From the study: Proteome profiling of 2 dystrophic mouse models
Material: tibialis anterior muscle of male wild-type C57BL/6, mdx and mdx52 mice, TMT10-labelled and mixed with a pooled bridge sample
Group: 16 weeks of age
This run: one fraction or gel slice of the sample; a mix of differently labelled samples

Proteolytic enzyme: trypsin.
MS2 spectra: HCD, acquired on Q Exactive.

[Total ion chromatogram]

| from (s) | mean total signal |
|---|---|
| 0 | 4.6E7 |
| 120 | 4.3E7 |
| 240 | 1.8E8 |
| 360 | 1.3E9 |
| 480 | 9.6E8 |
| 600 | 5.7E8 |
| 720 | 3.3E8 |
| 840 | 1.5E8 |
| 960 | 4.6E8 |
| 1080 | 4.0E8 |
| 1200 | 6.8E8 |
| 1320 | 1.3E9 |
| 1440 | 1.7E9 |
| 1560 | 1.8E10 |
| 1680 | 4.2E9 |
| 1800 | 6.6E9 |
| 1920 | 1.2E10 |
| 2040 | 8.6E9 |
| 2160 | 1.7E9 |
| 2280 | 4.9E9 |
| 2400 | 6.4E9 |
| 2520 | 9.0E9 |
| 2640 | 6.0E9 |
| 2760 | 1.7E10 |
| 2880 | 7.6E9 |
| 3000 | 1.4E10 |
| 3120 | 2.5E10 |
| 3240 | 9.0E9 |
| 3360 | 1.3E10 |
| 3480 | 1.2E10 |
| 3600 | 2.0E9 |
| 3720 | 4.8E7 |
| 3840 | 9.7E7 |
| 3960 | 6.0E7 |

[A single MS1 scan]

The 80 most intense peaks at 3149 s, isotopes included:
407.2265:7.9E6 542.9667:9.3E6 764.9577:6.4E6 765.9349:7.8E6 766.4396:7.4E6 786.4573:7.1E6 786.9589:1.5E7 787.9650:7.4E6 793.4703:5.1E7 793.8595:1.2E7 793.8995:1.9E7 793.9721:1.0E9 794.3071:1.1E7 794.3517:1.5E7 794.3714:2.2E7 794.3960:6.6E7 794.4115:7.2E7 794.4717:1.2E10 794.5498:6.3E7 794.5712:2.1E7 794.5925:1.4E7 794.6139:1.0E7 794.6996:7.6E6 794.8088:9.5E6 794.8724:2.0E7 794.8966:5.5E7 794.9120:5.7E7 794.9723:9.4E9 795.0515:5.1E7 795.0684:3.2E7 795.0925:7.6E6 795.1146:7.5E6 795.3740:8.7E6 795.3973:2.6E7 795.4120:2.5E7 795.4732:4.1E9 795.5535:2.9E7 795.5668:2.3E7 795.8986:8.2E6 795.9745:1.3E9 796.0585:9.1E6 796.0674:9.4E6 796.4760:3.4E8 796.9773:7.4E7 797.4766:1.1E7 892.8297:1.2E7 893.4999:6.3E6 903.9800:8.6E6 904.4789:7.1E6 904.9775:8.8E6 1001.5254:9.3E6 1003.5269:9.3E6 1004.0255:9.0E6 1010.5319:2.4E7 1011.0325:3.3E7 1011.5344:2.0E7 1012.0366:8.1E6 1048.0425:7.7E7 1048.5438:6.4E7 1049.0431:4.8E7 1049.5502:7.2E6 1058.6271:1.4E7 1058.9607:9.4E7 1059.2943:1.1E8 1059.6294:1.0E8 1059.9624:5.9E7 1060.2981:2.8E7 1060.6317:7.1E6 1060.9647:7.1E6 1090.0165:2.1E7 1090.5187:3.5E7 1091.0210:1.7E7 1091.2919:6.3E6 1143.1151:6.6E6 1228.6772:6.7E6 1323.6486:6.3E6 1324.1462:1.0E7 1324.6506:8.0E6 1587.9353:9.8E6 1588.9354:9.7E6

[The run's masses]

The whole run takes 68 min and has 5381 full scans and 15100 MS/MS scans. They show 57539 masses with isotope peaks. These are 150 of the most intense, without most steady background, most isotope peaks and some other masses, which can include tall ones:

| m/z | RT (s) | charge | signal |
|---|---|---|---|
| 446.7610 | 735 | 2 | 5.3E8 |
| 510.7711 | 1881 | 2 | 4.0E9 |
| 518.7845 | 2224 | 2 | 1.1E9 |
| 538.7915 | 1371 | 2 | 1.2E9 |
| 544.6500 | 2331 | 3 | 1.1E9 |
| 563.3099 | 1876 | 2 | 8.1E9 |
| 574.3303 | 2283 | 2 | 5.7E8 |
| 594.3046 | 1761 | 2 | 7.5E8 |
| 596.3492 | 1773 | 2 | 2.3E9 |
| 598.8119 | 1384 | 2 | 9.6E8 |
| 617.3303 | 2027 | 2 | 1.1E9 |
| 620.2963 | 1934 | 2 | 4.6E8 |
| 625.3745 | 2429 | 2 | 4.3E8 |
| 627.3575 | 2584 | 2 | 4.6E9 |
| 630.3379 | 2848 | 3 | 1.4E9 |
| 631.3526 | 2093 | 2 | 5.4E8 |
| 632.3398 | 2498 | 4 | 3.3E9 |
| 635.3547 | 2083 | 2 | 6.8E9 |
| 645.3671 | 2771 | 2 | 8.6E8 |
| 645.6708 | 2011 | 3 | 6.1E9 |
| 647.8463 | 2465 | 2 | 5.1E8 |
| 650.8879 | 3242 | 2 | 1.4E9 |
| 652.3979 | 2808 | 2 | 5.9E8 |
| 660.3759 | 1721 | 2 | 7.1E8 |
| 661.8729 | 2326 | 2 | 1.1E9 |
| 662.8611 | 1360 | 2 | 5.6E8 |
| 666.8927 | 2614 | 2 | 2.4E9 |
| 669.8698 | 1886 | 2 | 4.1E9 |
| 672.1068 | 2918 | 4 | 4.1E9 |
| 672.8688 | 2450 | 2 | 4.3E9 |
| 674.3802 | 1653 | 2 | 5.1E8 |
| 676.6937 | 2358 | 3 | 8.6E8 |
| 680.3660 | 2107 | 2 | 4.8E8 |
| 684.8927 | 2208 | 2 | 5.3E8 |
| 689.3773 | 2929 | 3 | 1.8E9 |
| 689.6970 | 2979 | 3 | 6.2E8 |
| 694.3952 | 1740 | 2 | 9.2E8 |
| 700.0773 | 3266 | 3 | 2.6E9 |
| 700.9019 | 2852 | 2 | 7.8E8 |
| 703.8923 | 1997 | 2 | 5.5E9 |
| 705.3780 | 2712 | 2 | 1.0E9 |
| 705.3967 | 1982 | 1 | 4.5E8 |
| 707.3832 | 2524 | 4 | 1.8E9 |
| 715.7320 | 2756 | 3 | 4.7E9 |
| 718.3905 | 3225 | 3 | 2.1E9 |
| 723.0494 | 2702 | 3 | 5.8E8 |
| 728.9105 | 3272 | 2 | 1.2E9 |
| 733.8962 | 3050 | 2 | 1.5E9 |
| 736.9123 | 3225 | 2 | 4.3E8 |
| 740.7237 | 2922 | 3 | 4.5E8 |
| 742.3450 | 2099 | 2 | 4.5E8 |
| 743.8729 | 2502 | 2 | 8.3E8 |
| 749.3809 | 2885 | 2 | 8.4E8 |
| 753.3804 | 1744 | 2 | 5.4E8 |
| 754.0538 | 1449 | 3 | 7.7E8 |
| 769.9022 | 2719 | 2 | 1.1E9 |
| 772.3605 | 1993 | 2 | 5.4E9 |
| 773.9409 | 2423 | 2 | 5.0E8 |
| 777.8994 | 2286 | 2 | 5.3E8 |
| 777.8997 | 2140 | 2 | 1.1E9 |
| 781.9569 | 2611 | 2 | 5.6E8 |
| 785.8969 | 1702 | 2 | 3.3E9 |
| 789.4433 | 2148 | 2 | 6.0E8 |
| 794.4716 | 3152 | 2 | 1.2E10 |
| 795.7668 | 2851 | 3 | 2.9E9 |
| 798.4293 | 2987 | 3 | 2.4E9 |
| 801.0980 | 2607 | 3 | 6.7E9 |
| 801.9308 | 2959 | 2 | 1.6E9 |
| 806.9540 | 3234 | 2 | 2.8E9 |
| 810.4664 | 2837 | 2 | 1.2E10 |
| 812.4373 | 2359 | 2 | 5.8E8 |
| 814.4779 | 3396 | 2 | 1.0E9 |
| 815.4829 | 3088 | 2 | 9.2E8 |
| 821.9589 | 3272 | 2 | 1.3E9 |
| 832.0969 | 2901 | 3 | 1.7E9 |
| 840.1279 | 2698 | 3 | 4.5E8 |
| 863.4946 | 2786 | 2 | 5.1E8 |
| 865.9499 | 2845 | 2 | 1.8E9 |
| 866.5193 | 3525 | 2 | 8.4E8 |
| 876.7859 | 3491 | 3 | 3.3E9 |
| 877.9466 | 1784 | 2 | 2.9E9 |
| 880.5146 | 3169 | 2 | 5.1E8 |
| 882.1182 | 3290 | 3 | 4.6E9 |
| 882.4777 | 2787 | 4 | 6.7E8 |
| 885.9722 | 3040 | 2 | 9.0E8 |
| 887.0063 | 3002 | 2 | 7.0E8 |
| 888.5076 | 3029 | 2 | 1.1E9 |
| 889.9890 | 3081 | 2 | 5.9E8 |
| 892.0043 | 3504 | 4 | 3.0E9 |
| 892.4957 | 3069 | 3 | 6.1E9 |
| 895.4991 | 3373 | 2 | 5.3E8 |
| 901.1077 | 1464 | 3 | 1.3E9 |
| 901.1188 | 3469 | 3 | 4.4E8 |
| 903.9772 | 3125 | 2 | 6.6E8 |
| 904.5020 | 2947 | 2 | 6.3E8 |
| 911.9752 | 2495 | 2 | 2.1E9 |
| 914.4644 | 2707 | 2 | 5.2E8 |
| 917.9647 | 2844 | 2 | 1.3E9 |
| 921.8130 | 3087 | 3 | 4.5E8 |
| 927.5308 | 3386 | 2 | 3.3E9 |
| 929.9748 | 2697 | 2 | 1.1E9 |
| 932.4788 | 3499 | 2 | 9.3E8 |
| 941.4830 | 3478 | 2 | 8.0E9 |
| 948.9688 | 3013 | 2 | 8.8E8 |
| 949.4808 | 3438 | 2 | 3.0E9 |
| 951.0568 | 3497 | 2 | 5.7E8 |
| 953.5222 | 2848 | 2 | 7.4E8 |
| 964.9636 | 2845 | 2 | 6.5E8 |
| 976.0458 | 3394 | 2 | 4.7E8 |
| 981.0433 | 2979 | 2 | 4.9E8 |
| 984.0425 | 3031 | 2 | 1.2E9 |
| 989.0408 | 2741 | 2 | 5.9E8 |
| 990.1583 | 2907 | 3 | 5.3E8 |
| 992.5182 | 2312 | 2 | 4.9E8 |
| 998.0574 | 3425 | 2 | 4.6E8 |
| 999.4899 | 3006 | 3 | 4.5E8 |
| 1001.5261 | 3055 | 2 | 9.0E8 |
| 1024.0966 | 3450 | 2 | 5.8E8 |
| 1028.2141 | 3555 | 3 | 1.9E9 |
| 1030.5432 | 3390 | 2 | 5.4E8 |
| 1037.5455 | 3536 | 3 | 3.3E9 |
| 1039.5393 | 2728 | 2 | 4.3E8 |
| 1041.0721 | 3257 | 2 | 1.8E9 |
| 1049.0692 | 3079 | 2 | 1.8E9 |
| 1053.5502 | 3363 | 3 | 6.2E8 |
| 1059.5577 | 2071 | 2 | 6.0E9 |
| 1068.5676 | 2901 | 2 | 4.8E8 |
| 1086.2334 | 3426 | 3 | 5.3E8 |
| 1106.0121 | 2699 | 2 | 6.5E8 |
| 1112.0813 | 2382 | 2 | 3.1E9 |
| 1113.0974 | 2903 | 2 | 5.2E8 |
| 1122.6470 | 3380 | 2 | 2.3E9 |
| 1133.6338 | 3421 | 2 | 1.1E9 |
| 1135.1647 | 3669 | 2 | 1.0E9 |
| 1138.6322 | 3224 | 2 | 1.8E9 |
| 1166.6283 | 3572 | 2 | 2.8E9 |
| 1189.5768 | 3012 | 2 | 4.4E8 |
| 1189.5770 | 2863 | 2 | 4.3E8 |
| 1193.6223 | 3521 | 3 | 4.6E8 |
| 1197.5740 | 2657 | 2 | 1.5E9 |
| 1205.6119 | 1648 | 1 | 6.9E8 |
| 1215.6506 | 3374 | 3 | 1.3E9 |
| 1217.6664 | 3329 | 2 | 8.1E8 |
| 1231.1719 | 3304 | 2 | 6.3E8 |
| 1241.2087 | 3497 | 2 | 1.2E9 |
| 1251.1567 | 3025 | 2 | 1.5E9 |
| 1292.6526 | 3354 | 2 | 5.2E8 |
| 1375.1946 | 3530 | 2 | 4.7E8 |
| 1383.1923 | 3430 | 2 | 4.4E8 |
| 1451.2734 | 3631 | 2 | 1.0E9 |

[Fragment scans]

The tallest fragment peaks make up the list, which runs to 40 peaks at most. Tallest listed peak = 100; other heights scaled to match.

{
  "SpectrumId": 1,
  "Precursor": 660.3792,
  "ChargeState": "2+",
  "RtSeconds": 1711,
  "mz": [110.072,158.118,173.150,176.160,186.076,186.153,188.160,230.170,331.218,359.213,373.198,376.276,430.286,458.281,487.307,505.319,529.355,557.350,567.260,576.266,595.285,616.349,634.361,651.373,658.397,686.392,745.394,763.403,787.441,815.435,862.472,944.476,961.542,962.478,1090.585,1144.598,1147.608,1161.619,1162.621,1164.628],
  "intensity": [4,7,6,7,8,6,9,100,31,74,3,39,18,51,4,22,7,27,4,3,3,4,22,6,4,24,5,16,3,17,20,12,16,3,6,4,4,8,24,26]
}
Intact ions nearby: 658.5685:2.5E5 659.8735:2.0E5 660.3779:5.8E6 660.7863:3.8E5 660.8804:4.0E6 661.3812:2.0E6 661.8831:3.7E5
Putative IDs:
1. (tmt)-EVVEEEK(tmt) - high
Peak assignments: tag ion 230.17, a1+ 331.22, b1+ 359.21, y4-H2O++ 373.20, y1+ 376.28, a2+ 430.29, b2+ 458.28, y2-H2O+ 487.31, y2+ 505.32, a3+ 529.36, b3+ 557.35, y3-H2O+ 616.35, y3+ 634.36, precursor-H2O++ 651.37, a4+ 658.40, b4+ 686.39, y4-H2O+ 745.39, y4+ 763.40, a5+ 787.44, b5+ 815.44, y5+ 862.47, b6+ 944.48, y6+ 961.54

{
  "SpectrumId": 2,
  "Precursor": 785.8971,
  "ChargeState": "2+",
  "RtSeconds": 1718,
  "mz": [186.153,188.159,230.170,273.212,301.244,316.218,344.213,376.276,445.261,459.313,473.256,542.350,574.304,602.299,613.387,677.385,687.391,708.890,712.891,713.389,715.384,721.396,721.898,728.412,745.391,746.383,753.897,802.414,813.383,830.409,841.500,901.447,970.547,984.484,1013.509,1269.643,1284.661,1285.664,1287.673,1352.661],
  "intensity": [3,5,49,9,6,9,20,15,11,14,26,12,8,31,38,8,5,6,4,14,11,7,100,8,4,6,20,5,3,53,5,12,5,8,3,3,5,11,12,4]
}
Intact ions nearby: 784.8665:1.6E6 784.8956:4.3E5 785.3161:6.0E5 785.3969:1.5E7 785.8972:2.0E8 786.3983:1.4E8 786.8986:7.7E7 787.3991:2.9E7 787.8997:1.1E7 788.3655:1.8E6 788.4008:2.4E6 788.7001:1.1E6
Putative IDs:
1. (tmt)-NEELDAM(ox)M(ox)K(tmt) - high
Peak assignments: tag ion 230.17, a1+ 316.22, b1+ 344.21, y1+ 376.28, a2+ 445.26, y2-CH4SO+ 459.31, b2+ 473.26, a3+ 574.30, b3+ 602.30, y4-CH4SO+ 677.39, a4+ 687.39, b4+ 715.38, precursor-CH4SO++ 753.90, a5+ 802.41, b5-NH3+ 813.38, b5+ 830.41, b6+ 901.45, b7-CH4SO+ 984.48

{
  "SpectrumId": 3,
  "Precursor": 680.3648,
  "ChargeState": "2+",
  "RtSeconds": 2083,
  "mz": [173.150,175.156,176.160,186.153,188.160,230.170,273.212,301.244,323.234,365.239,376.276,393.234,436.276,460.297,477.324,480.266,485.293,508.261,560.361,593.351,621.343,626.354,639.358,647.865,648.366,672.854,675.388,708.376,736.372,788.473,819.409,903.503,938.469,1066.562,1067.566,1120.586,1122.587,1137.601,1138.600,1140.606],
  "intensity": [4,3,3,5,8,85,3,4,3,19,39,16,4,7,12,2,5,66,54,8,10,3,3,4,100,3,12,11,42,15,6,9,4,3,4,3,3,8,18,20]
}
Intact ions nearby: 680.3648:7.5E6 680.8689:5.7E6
Putative IDs:
1. (tmt)-YDIDM(ox)TK(tmt) - high
Peak assignments: tag ion 230.17, a1+ 365.24, y1+ 376.28, b1+ 393.23, y2-NH3+ 460.30, y2+ 477.32, a2+ 480.27, b2+ 508.26, y3-CH4SO+ 560.36, a3+ 593.35, b3+ 621.34, precursor-CH4SO++ 648.37, y4-CH4SO+ 675.39, a4+ 708.38, b4+ 736.37, y5-CH4SO+ 788.47, b5-CH4SO+ 819.41, y6-CH4SO+ 903.50

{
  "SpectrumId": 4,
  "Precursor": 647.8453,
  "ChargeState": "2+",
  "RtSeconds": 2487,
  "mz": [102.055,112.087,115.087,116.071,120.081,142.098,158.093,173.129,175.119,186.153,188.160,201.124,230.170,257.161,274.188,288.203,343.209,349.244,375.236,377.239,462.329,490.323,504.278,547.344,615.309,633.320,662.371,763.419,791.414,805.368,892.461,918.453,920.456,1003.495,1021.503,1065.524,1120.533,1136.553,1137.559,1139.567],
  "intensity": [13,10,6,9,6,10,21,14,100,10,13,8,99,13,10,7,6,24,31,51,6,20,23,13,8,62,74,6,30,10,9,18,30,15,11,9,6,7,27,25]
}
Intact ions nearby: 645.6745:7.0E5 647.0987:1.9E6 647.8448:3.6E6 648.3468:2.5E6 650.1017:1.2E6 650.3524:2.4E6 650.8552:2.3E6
Putative IDs:
1. (tmt)-FLGDEETVR - high
Peak assignments: E immonium 102.06, R-NH3 immonium 112.09, F immonium 120.08, y1-NH3+ 158.09, int(TV-CO) 173.13, y1+ 175.12, int(TV) 201.12, tag ion 230.17, y2-NH3+ 257.16, y2+ 274.19, a1+ 349.24, y3+ 375.24, b1+ 377.24, a2+ 462.33, b2+ 490.32, y4+ 504.28, b3+ 547.34, y5-H2O+ 615.31, y5+ 633.32, b4+ 662.37, a5+ 763.42, b5+ 791.41, y7+ 805.37, a6+ 892.46, y8+ 918.45, b6+ 920.46, b7-H2O+ 1003.50, b7+ 1021.50

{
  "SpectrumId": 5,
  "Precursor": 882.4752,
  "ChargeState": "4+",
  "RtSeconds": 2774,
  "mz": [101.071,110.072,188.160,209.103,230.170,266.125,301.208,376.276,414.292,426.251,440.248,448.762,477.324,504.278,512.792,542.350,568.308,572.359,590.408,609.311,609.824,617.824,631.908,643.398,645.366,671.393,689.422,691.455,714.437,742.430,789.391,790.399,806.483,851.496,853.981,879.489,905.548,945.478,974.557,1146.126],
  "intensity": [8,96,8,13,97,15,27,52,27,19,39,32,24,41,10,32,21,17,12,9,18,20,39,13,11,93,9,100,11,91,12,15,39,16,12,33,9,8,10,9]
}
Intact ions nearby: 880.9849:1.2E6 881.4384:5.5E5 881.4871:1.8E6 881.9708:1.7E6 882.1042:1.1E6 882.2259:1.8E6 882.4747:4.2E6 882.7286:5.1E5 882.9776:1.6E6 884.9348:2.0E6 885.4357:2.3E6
Putative IDs:
1. (tmt)-ALQEAHQQTLDDLQAEEDK(tmt)VN(deam)TLTK(tmt) - high
Peak assignments: Q immonium 101.07, H immonium 110.07, int(AH) 209.10, tag ion 230.17, int(HQ) 266.13, b1+ 301.21, y1+ 376.28, b2+ 414.29, b6++ 440.25, y2+ 477.32, b7++ 504.28, b3+ 542.35, b8++ 568.31, int(DK(tmt)V) 572.36, y3+ 590.41, b9-H2O++ 609.82, y7++ 631.91, a4+ 643.40, b4+ 671.39, y8++ 689.42, y4+ 691.46, a5+ 714.44, b5+ 742.43, b12++ 790.40, y5+ 806.48, a6+ 851.50, y11++ 853.98, b6+ 879.49, y6+ 905.55, y13++ 974.56, y16++ 1146.13

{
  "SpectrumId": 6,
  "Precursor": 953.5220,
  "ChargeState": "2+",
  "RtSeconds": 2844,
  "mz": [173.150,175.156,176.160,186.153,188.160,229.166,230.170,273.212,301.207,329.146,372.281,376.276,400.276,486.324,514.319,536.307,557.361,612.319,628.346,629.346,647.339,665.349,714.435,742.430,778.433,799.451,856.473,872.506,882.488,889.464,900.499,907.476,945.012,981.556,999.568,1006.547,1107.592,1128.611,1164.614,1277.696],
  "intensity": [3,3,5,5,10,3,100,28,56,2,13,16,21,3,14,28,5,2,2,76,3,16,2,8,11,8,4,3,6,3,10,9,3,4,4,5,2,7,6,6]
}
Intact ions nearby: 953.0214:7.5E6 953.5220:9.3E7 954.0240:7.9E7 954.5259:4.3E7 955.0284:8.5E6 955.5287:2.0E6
Putative IDs:
1. (tmt)-AVNDLGTVEIEC(cam)K(tmt) - high
Peak assignments: tag ion 230.17, a1+ 273.21, b1+ 301.21, int(VND) 329.15, a2+ 372.28, y1+ 376.28, b2+ 400.28, a3+ 486.32, b3+ 514.32, y2+ 536.31, b4-NH3+ 612.32, b4+ 629.35, y3-H2O+ 647.34, y3+ 665.35, a5+ 714.44, b5+ 742.43, y4+ 778.43, b6+ 799.45, a7+ 872.51, b7-H2O+ 882.49, y5-H2O+ 889.46, b7+ 900.50, y5+ 907.48, precursor-NH3++ 945.01, b8-H2O+ 981.56, b8+ 999.57, y6+ 1006.55, y7+ 1107.59, b9+ 1128.61, y8+ 1164.61, y9+ 1277.70

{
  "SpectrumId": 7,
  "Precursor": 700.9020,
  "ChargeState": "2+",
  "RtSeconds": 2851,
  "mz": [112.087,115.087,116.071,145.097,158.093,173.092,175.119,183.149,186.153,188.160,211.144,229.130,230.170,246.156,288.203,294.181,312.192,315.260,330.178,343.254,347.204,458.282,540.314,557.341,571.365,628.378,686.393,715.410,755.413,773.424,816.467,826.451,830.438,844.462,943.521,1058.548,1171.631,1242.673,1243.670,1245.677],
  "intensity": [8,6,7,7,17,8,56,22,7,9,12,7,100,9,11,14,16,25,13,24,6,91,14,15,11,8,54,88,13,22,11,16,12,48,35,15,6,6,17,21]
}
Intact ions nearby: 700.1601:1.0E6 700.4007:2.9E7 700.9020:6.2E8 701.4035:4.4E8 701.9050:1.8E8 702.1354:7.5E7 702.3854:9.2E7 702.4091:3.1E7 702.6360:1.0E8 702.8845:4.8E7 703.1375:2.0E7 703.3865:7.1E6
Putative IDs:
1. (tmt)-LDIDSAPITAR - high
Peak assignments: R-NH3 immonium 112.09, int(TA-CO) 145.10, y1-NH3+ 158.09, int(TA) 173.09, y1+ 175.12, int(PI-CO) 183.15, int(PI) 211.14, y2-NH3+ 229.13, tag ion 230.17, y2+ 246.16, int(PIT-H2O) 294.18, int(PIT) 312.19, a1+ 315.26, y3-NH3+ 330.18, b1+ 343.25, y3+ 347.20, b2+ 458.28, y5-NH3+ 540.31, y5+ 557.34, b3+ 571.37, y6+ 628.38, b4+ 686.39, y7+ 715.41, b5-H2O+ 755.41, b5+ 773.42, a6+ 816.47, b6-H2O+ 826.45, y8+ 830.44, b6+ 844.46, y9+ 943.52, y10+ 1058.55

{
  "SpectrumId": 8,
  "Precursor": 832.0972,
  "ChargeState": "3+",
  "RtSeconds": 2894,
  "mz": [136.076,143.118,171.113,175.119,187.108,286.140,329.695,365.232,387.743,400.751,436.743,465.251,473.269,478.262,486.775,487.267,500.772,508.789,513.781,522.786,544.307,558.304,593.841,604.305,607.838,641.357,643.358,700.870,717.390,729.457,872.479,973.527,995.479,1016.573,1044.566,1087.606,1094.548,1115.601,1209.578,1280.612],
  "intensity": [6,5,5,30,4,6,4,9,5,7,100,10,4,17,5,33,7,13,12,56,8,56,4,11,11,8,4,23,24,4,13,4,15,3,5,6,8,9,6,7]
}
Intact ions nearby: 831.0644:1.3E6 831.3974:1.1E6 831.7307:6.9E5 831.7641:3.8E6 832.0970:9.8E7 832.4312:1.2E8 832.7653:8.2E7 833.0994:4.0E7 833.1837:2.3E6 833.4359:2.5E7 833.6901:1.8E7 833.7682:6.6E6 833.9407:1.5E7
Putative IDs:
1. (tmt)-RGTGGVDTAAVADVYDISNIDR - high
Peak assignments: Y immonium 136.08, int(AV-CO) 143.12, int(AV) 171.11, y1+ 175.12, int(VAD) 286.14, b5++ 329.70, b7++ 436.74, b8-H2O++ 478.26, b8++ 487.27, b9-H2O++ 513.78, b9++ 522.79, b10++ 558.30, y5+ 604.31, b11++ 607.84, b5-NH3+ 641.36, b12++ 643.36, b13++ 700.87, y6+ 717.39, b7+ 872.48, b8+ 973.53, y8+ 995.48, a9+ 1016.57, b9+ 1044.57, a10+ 1087.61, y9+ 1094.55, b10+ 1115.60, y10+ 1209.58, y11+ 1280.61

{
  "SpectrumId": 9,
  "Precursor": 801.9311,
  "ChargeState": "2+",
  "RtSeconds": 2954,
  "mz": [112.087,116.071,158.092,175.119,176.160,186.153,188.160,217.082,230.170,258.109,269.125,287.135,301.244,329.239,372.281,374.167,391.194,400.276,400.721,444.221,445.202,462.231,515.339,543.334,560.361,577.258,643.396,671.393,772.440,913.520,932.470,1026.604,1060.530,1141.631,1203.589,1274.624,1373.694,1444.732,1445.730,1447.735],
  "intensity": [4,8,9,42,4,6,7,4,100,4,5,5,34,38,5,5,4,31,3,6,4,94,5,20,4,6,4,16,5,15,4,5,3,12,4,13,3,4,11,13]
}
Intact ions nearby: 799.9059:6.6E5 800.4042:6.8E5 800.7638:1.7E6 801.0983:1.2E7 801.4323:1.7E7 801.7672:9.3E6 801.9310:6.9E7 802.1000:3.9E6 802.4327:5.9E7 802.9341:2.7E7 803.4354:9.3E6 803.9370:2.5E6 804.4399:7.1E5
Putative IDs:
1. (tmt)-IAEQELLDASER - high
Peak assignments: R-NH3 immonium 112.09, y1-NH3+ 158.09, y1+ 175.12, int(SE) 217.08, tag ion 230.17, int(EQ) 258.11, y2-NH3+ 287.14, y3-NH3+ 374.17, y3+ 391.19, y4-H2O+ 444.22, y4-NH3+ 445.20, y4+ 462.23, a3+ 515.34, b3+ 543.33, y5+ 577.26, a4+ 643.40, b4+ 671.39, b6+ 913.52, y8+ 932.47, b7+ 1026.60, y9+ 1060.53, b8+ 1141.63

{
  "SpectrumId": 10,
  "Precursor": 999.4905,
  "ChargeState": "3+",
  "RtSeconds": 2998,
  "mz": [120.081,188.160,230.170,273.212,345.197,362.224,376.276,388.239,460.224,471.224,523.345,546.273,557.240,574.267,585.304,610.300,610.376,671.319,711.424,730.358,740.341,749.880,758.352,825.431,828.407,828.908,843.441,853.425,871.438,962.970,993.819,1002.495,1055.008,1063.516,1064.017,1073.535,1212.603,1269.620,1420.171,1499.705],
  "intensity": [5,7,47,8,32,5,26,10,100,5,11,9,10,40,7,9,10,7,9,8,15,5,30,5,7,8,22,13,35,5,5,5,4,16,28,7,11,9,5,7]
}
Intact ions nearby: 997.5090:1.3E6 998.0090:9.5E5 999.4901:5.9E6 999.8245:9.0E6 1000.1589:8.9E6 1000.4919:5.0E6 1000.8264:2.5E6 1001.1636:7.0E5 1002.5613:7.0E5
Putative IDs:
1. (tmt)-DDNPSLPPFERPEAEAMC(cam)TSFK(tmt) - high
Peak assignments: F immonium 120.08, tag ion 230.17, b1+ 345.20, y1+ 376.28, b2+ 460.22, int(PPFE) 471.22, y2+ 523.35, a3+ 546.27, b3-NH3+ 557.24, b3+ 574.27, y3+ 610.38, b4+ 671.32, y4+ 711.42, a5+ 730.36, b5-H2O+ 740.34, b5+ 758.35, y12++ 828.41, y12++ M+1 828.91, a6+ 843.44, b6-H2O+ 853.43, b6+ 871.44, precursor-NH3+++ 993.82, y6+ 1002.50, b17++ 1063.52, b17++ M+1 1064.02, y7+ 1073.54, b9+ 1212.60, y11+ 1499.71

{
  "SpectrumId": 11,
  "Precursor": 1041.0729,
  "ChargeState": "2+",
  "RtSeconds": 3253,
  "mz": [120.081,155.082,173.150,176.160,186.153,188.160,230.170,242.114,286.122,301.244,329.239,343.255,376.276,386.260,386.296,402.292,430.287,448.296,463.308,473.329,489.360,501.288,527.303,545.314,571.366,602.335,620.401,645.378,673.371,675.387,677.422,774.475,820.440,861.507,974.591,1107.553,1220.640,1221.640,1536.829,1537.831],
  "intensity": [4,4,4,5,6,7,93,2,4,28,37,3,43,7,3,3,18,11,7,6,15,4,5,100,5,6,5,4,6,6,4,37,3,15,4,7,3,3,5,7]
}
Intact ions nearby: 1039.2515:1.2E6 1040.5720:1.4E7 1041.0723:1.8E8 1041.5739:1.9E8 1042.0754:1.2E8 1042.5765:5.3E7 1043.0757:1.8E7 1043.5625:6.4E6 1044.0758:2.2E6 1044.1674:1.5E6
Putative IDs:
1. (tmt)-VTN(deam)GAFTGEISPGMIK(tmt) - high
Peak assignments: F immonium 120.08, int(PG) 155.08, tag ion 230.17, int(SPG) 242.11, int(PGM) 286.12, a1+ 301.24, b1+ 329.24, y1+ 376.28, a2+ 402.29, b2+ 430.29, y2+ 489.36, b3-H2O+ 527.30, b3+ 545.31, b4+ 602.34, y3+ 620.40, a5+ 645.38, b5+ 673.37, y4+ 677.42, y5+ 774.48, b6+ 820.44, y6+ 861.51, y7+ 974.59, b9+ 1107.55, b10+ 1220.64, b10+ M+1 1221.64, y13+ 1536.83, y13+ M+1 1537.83

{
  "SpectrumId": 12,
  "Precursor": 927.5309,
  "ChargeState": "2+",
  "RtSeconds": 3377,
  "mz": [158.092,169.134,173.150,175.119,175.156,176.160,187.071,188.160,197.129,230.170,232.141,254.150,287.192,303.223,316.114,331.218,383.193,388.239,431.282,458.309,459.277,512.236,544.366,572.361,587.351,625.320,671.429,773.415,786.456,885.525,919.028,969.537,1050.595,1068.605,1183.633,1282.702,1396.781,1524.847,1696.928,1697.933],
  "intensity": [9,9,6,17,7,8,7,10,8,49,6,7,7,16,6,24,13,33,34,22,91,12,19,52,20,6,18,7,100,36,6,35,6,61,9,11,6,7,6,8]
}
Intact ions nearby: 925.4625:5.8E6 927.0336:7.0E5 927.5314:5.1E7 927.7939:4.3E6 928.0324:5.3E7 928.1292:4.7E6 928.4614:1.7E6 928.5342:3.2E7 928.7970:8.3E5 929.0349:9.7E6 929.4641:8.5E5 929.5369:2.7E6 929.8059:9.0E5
Putative IDs:
1. (tmt)-TGAIVDVPVGEELLGR - high
Peak assignments: y1-NH3+ 158.09, int(VP-CO) 169.13, y1+ 175.12, int(GE) 187.07, int(VP) 197.13, tag ion 230.17, y2+ 232.14, int(PVG) 254.15, a1+ 303.22, int(GEE) 316.11, b1+ 331.22, int(PVGE) 383.19, b2+ 388.24, a3+ 431.28, y4+ 458.31, b3+ 459.28, int(PVGEE) 512.24, a4+ 544.37, b4+ 572.36, y5+ 587.35, int(PVGEEL) 625.32, b5+ 671.43, y7+ 773.42, b6+ 786.46, b7+ 885.53, y9+ 969.54, y10-H2O+ 1050.60, y10+ 1068.61, y11+ 1183.63, y12+ 1282.70

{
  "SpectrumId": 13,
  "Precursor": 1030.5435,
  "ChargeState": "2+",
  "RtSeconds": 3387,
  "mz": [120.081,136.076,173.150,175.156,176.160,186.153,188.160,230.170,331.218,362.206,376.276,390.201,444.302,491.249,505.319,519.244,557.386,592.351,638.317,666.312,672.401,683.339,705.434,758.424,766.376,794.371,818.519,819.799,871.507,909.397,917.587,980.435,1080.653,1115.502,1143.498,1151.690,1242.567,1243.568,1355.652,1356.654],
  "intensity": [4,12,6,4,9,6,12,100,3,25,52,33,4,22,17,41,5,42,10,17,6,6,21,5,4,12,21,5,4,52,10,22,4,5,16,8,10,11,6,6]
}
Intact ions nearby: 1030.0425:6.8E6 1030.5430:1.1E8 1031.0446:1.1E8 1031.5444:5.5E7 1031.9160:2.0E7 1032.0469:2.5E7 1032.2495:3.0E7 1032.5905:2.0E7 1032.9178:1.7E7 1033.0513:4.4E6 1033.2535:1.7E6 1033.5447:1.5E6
Putative IDs:
1. (tmt)-C(cam)EFQDAYVLLSEK(tmt) - high
Peak assignments: F immonium 120.08, Y immonium 136.08, tag ion 230.17, a1+ 362.21, y1+ 376.28, b1+ 390.20, a2+ 491.25, y2+ 505.32, b2+ 519.24, y3+ 592.35, a3+ 638.32, b3+ 666.31, y4+ 705.43, a4+ 766.38, b4+ 794.37, y5+ 818.52, b5+ 909.40, y6+ 917.59, b6+ 980.44, y7+ 1080.65, a7+ 1115.50, b7+ 1143.50, y8+ 1151.69, b8+ 1242.57, b8+ M+1 1243.57, b9+ 1355.65, b9+ M+1 1356.65

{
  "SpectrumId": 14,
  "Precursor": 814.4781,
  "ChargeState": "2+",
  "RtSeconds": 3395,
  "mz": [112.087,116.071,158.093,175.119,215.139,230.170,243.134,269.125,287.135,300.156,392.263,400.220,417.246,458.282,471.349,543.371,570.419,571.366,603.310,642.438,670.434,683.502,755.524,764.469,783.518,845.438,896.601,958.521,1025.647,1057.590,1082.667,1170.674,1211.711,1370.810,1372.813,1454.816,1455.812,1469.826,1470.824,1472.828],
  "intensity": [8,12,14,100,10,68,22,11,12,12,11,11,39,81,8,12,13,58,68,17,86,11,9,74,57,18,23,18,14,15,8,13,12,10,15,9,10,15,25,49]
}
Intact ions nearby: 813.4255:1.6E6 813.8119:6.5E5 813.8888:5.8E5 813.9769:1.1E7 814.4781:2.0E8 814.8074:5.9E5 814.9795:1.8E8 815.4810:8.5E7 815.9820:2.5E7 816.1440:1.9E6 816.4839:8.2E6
Putative IDs:
1. (tmt)-K(succ)LVILEGELER - fairly high
Peak assignments: R-NH3 immonium 112.09, y1-NH3+ 158.09, y1+ 175.12, int(LE-CO) 215.14, tag ion 230.17, int(LE) 243.13, y2-NH3+ 287.14, int(LEG) 300.16, y3-NH3+ 400.22, y3+ 417.25, b1+ 458.28, a2+ 543.37, b2+ 571.37, y5+ 603.31, a3+ 642.44, b3+ 670.43, a4+ 755.52, b4+ 783.52, y7+ 845.44, b5+ 896.60, y8+ 958.52, b6+ 1025.65, y9+ 1057.59, b7+ 1082.67, y10+ 1170.67, b8+ 1211.71

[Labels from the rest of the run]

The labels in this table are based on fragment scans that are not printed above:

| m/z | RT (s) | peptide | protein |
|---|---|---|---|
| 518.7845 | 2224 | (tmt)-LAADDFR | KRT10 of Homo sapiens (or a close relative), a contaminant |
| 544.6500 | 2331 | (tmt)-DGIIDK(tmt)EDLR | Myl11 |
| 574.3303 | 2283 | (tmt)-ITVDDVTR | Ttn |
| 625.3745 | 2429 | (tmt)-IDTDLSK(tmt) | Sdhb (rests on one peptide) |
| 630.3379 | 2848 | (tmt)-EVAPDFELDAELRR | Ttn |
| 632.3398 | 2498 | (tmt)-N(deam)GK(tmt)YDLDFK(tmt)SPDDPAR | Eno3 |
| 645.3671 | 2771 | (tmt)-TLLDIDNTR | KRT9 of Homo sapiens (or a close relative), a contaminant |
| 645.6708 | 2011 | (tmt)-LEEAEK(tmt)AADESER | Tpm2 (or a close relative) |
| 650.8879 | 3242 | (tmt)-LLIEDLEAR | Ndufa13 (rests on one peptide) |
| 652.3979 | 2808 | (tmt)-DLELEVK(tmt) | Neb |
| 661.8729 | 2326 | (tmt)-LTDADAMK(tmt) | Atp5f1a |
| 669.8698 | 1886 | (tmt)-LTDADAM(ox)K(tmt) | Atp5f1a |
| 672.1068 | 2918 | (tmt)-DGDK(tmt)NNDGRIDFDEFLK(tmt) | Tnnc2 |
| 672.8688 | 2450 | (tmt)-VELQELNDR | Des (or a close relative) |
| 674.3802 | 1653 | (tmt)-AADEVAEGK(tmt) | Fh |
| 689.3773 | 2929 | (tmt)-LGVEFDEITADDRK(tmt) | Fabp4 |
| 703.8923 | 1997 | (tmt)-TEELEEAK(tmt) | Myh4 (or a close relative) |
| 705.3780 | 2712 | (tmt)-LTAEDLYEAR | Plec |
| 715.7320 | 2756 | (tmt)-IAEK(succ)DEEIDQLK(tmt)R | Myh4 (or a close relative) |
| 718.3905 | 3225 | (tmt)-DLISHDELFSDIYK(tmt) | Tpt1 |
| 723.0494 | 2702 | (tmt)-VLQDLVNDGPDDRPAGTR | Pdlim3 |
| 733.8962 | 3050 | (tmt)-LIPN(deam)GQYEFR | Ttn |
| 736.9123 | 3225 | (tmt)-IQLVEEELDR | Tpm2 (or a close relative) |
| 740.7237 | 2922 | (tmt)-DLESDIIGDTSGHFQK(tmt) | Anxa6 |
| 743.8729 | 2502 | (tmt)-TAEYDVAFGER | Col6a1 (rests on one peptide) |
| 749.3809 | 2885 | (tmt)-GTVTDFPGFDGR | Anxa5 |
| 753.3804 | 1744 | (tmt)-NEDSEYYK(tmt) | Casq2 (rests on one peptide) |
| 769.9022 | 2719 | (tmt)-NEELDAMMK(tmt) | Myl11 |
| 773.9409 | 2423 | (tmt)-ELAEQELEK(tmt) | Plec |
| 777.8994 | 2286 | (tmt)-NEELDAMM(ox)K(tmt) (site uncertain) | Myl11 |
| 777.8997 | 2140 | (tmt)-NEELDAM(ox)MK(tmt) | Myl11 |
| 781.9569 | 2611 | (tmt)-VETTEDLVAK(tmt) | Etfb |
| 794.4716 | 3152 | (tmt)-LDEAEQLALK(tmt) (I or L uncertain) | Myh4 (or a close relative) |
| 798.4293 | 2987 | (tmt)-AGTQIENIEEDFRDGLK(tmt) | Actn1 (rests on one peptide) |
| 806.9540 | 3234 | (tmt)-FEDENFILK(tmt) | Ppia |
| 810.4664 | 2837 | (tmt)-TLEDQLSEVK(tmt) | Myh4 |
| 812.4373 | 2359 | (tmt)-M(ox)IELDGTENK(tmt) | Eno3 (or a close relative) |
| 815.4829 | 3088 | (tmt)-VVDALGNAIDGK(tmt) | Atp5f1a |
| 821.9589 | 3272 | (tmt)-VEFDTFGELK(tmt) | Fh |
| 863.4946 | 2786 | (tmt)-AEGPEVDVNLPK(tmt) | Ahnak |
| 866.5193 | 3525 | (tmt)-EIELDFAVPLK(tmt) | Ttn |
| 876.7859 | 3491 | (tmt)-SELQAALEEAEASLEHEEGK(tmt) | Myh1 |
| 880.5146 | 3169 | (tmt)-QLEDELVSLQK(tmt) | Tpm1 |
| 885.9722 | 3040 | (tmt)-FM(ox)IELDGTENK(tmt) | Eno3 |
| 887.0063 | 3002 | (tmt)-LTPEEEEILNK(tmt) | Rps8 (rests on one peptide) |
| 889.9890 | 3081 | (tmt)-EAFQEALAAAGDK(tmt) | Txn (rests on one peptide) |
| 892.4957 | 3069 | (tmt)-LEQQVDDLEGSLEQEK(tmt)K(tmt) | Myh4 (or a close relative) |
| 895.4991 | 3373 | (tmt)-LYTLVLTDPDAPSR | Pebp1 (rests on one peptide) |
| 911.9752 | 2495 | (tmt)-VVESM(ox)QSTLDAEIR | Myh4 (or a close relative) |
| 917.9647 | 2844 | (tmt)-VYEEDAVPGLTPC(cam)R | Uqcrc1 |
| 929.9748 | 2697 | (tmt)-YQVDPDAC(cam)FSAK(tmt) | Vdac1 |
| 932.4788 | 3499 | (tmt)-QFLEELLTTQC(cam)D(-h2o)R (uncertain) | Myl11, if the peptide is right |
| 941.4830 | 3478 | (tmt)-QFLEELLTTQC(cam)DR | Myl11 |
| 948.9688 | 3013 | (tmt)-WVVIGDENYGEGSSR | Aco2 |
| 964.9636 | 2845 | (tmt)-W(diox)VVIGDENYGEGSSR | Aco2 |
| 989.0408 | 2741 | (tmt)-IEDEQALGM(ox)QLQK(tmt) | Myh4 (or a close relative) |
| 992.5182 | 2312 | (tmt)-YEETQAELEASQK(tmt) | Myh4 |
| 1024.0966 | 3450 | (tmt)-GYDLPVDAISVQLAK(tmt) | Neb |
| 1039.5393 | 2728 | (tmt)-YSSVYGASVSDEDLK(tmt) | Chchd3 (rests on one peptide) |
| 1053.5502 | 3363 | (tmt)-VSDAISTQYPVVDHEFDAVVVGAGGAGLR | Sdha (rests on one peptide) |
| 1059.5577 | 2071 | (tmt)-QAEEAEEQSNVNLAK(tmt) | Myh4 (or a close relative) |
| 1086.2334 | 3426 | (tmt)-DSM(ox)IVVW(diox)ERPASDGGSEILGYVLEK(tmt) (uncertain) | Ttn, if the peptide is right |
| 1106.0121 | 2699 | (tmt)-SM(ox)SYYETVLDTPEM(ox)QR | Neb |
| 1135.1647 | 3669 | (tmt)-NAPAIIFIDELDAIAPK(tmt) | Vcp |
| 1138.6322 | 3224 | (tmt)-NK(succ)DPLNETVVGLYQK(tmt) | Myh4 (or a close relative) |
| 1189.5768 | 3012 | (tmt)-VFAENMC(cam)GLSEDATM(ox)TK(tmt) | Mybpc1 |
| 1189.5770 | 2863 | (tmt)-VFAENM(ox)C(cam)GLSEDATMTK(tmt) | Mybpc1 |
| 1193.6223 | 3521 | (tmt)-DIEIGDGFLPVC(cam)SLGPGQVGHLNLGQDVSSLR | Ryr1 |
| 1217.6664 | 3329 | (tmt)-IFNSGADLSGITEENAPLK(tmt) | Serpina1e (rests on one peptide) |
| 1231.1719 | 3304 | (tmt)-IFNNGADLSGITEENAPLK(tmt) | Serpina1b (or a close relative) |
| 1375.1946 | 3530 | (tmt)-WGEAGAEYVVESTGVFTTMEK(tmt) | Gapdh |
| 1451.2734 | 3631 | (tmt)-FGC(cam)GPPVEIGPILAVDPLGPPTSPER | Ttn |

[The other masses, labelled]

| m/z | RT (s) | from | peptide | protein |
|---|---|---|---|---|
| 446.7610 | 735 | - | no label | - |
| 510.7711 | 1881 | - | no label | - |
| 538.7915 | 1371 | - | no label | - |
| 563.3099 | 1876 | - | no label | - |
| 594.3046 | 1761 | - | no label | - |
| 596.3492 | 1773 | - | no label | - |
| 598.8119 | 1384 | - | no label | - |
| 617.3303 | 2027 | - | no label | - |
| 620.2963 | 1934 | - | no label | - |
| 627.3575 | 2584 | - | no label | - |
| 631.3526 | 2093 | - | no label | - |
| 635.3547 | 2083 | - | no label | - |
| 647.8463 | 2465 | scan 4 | (tmt)-FLGDEETVR | Pgam2 (or a close relative) |
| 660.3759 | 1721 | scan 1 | (tmt)-EVVEEEK(tmt) | Mybpc2 |
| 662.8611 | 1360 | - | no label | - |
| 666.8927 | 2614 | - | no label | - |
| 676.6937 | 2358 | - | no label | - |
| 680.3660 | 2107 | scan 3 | (tmt)-YDIDM(ox)TK(tmt) | Ndufs8 |
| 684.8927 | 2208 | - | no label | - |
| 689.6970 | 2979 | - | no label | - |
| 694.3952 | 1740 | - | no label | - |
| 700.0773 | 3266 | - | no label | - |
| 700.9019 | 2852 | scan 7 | (tmt)-LDIDSAPITAR | Pkm |
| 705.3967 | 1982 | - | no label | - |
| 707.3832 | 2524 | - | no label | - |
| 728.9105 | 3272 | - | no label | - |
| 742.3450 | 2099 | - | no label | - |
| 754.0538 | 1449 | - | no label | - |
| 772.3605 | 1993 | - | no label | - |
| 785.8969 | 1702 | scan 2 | (tmt)-NEELDAM(ox)M(ox)K(tmt) | Myl11 |
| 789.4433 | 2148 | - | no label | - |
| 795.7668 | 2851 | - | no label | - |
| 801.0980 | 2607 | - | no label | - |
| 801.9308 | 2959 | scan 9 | (tmt)-IAEQELLDASER | Myh1 (or a close relative) |
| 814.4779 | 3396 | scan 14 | (tmt)-K(succ)LVILEGELER | Tpm2 |
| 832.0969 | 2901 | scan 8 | (tmt)-RGTGGVDTAAVADVYDISNIDR | Ckmt2 |
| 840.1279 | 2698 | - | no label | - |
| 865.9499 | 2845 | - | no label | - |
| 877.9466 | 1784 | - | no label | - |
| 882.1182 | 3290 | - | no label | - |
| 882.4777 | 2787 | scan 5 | (tmt)-ALQEAHQQTLDDLQAEEDK(tmt)VN(deam)TLTK(tmt) | Myh4 (or a close relative) |
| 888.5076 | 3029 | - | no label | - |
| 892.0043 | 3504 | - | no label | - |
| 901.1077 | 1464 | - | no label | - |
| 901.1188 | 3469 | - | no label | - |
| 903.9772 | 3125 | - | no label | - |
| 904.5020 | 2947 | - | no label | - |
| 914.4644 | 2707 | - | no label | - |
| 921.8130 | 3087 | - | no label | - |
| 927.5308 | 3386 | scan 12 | (tmt)-TGAIVDVPVGEELLGR | Atp5f1a |
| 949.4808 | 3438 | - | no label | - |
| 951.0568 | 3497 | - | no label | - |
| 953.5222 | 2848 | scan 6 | (tmt)-AVNDLGTVEIEC(cam)K(tmt) | Mybpc1 |
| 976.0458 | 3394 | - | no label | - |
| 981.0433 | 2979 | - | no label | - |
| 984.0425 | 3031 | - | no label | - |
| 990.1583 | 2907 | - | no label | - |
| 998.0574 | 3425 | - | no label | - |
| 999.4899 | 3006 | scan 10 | (tmt)-DDNPSLPPFERPEAEAMC(cam)TSFK(tmt) | Alb |
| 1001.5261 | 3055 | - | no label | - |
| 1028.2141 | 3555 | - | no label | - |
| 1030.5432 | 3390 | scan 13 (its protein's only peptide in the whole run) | (tmt)-C(cam)EFQDAYVLLSEK(tmt) | Hspd1 (rests on one peptide) |
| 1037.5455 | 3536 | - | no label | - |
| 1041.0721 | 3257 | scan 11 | (tmt)-VTN(deam)GAFTGEISPGMIK(tmt) | Tpi1 |
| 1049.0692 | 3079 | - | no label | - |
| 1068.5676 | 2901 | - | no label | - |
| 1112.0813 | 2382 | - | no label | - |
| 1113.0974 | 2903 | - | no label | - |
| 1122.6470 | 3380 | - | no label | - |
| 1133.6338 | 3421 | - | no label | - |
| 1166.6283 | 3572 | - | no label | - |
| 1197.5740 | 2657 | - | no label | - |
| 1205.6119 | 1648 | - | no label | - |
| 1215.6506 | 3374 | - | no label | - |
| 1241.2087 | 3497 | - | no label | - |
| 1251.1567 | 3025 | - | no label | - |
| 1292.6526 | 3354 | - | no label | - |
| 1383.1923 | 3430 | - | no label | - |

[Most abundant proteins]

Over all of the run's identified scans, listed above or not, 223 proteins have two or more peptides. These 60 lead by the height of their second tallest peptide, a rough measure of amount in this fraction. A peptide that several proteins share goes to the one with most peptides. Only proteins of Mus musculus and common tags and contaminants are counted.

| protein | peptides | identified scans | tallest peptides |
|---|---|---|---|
| Myosin-4 (Myh4, Q5SX39) | 84 | 211 | 1.2E10 1.2E10 6.1E9 |
| Actin, alpha skeletal muscle (Acta1, P68134) | 13 | 76 | 1.4E10 9.1E9 6.8E8 |
| Myosin regulatory light chain 11 (Myl11, P97457) | 16 | 41 | 8.0E9 3.3E9 1.1E9 |
| ATP synthase F(1) complex subunit alpha, mitochondrial (Atp5f1a, Q03265) | 7 | 19 | 4.1E9 3.3E9 9.2E8 |
| Myosin-1 (Myh1, Q5SX40) | 20 | 26 | 3.3E9 1.6E9 3.7E7 |
| Titin (Ttn, A2ASS6) | 155 | 203 | 1.5E9 1.4E9 1.0E9 |
| Tropomyosin beta chain (Tpm2, P58774) | 12 | 32 | 6.1E9 1.0E9 4.3E8 |
| Beta-enolase (Eno3, P21550) | 9 | 19 | 3.3E9 9.0E8 5.8E8 |
| Keratin, type I cytoskeletal 9 (KRT9, P35527, Homo sapiens), a common contaminant | 4 | 8 | 8.6E8 6.5E8 7.6E6 |
| Nebulin (Neb, A0A571BF58) | 52 | 78 | 6.5E8 5.9E8 5.8E8 |
| Fumarate hydratase, mitochondrial (Fh, P97807) | 3 | 4 | 1.3E9 5.1E8 4.9E6 |
| Plectin (Plec, Q9QXS1) | 20 | 21 | 1.0E9 5.0E8 3.7E8 |
| Myosin-binding protein C, slow-type (Mybpc1, A0A571BEN1) | 11 | 19 | 7.4E8 4.4E8 8.1E7 |
| Tropomyosin alpha-1 chain (Tpm1, P58771) | 9 | 12 | 5.1E8 4.1E8 3.4E8 |
| AHNAK nucleoprotein (Ahnak, E9Q616) | 10 | 12 | 5.1E8 4.0E8 7.9E7 |
| Glyceraldehyde-3-phosphate dehydrogenase (Gapdh, P16858) | 4 | 30 | 4.7E8 3.9E8 1.0E8 |
| Fructose-bisphosphate aldolase A (Aldoa, P05064) | 10 | 13 | 6.1E8 3.7E8 7.6E7 |
| Desmin (Des, P31001) | 9 | 12 | 4.3E9 3.7E8 7.9E7 |
| Pyruvate kinase PKM (Pkm, P52480) | 10 | 14 | 7.8E8 3.4E8 2.7E8 |
| Troponin I, fast skeletal muscle (Tnni2, P13412) | 2 | 16 | 3.9E8 2.8E8 |
| Ryanodine receptor 1 (Ryr1, E9PZQ0) | 17 | 19 | 4.6E8 2.5E8 1.5E7 |
| Albumin (Alb, P07724) | 6 | 7 | 4.5E8 2.3E8 4.5E7 |
| Myosin light chain 1/3, skeletal muscle isoform (Myl1, P05977) | 8 | 10 | 2.9E8 1.9E8 1.6E8 |
| Creatine kinase S-type, mitochondrial (Ckmt2, Q6P8J7) | 3 | 6 | 1.7E9 1.9E8 2.3E7 |
| Alpha-actinin-3 (Actn3, O88990) | 16 | 19 | 2.7E8 1.7E8 1.0E8 |
| Myosin-2 (Myh2, G3UW82) | 6 | 9 | 2.6E8 1.5E8 6.5E7 |
| Troponin T, fast skeletal muscle (Tnnt3, Q9QZ47) | 6 | 13 | 1.7E8 1.4E8 1.2E8 |
| Phosphorylase b kinase regulatory subunit alpha, skeletal muscle isoform (Phka1, P18826) | 2 | 2 | 3.3E8 1.4E8 |
| Sarcoplasmic/endoplasmic reticulum calcium ATPase 1 (Atp2a1, Q8R429) | 10 | 13 | 3.5E8 1.3E8 1.3E8 |
| Transitional endoplasmic reticulum ATPase (Vcp, Q01853) | 4 | 5 | 1.0E9 1.2E8 1.2E7 |
| Myosin-binding protein C, fast-type (Mybpc2, Q5XKE0) | 15 | 22 | 7.1E8 1.1E8 1.1E8 |
| Glycogen phosphorylase, muscle form (Pygm, Q9WUB3) | 12 | 21 | 2.3E8 1.1E8 1.0E8 |
| Creatine kinase M-type (Ckm, P07310) | 10 | 17 | 2.0E8 1.1E8 9.2E7 |
| Troponin C, skeletal muscle (Tnnc2, P20801) | 6 | 9 | 4.1E9 1.0E8 3.3E7 |
| Annexin A6 (Anxa6, P14824) | 6 | 9 | 4.5E8 9.0E7 6.9E7 |
| Obscurin (Obscn, A2AAJ9) | 11 | 13 | 1.4E8 8.6E7 4.7E7 |
| Laminin subunit beta-1 (Lamb1, P02469) | 4 | 4 | 1.3E8 7.9E7 6.8E7 |
| Synemin (Synm, Q70IV5) | 4 | 4 | 1.3E8 7.3E7 6.8E6 |
| ATP synthase peripheral stalk subunit F6, mitochondrial (Atp5pf, P97450) | 3 | 5 | 2.1E9 6.8E7 2.5E7 |
| Aconitate hydratase, mitochondrial (Aco2, Q99KI0) | 7 | 14 | 8.8E8 6.3E7 2.8E7 |
| CAP-Gly domain-containing linker protein 1 (Clip1, Q922J3) | 4 | 5 | 7.1E7 5.9E7 4.1E7 |
| Serpin B6 (Serpinb6, Q60854) | 3 | 5 | 2.3E8 5.5E7 1.1E7 |
| L-lactate dehydrogenase A chain (Ldha, P06151) | 3 | 3 | 5.4E7 4.8E7 1.9E6 |
| Alpha-actinin-2 (Actn2, Q9JI91) | 12 | 15 | 8.6E7 4.7E7 1.7E7 |
| Glutaredoxin-3 (Glrx3, Q9CQM9) | 2 | 2 | 1.3E8 4.5E7 |
| Lamin-B1 (Lmnb1, P14733) | 3 | 4 | 1.1E8 4.4E7 2.8E6 |
| Cytoplasmic dynein 1 heavy chain 1 (Dync1h1, Q9JHU4) | 5 | 7 | 1.5E8 4.1E7 3.3E7 |
| Phosphoglucomutase-1 (Pgm1, Q9D0F9) | 6 | 8 | 5.3E7 4.0E7 1.2E7 |
| Electron transfer flavoprotein subunit beta (Etfb, Q9DCW4) | 3 | 3 | 5.6E8 3.8E7 1.1E7 |
| Laminin subunit beta-2 (Lamb2, Q61292) | 3 | 3 | 2.3E8 3.7E7 3.0E7 |
| ATP synthase F(1) complex catalytic subunit beta, mitochondrial (Atp5f1b, P56480) | 8 | 8 | 2.0E8 3.5E7 1.4E7 |
| Alpha-enolase (Eno1, P17182) | 3 | 4 | 5.2E7 3.5E7 4.6E6 |
| Peptidyl-prolyl cis-trans isomerase A (Ppia, P17742) | 2 | 3 | 2.8E9 3.3E7 |
| Isoaspartyl peptidase/L-asparaginase (Asrgl1, Q8C0M9) | 2 | 2 | 8.3E7 3.2E7 |
| Keratin, type I cytoskeletal 10 (KRT10, P13645, Homo sapiens), a common contaminant | 3 | 5 | 1.1E9 3.0E7 1.1E6 |
| Myomesin-3 (Myom3, A2ABU4) | 4 | 4 | 5.6E7 3.0E7 1.5E6 |
| 26S proteasome non-ATPase regulatory subunit 12 (Psmd12, Q9D8W5) | 3 | 4 | 4.1E7 3.0E7 2.6E6 |
| Myomesin 2 (Myom2, Q14BI5) | 7 | 8 | 7.8E7 2.9E7 2.1E7 |
| ATP synthase mitochondrial F1 complex assembly factor 2 (Atpaf2, Q91YY4) | 2 | 2 | 2.7E7 2.7E7 |
| Elongation factor Ts, mitochondrial (Tsfm, Q9CZR8) | 2 | 2 | 7.6E7 2.7E7 |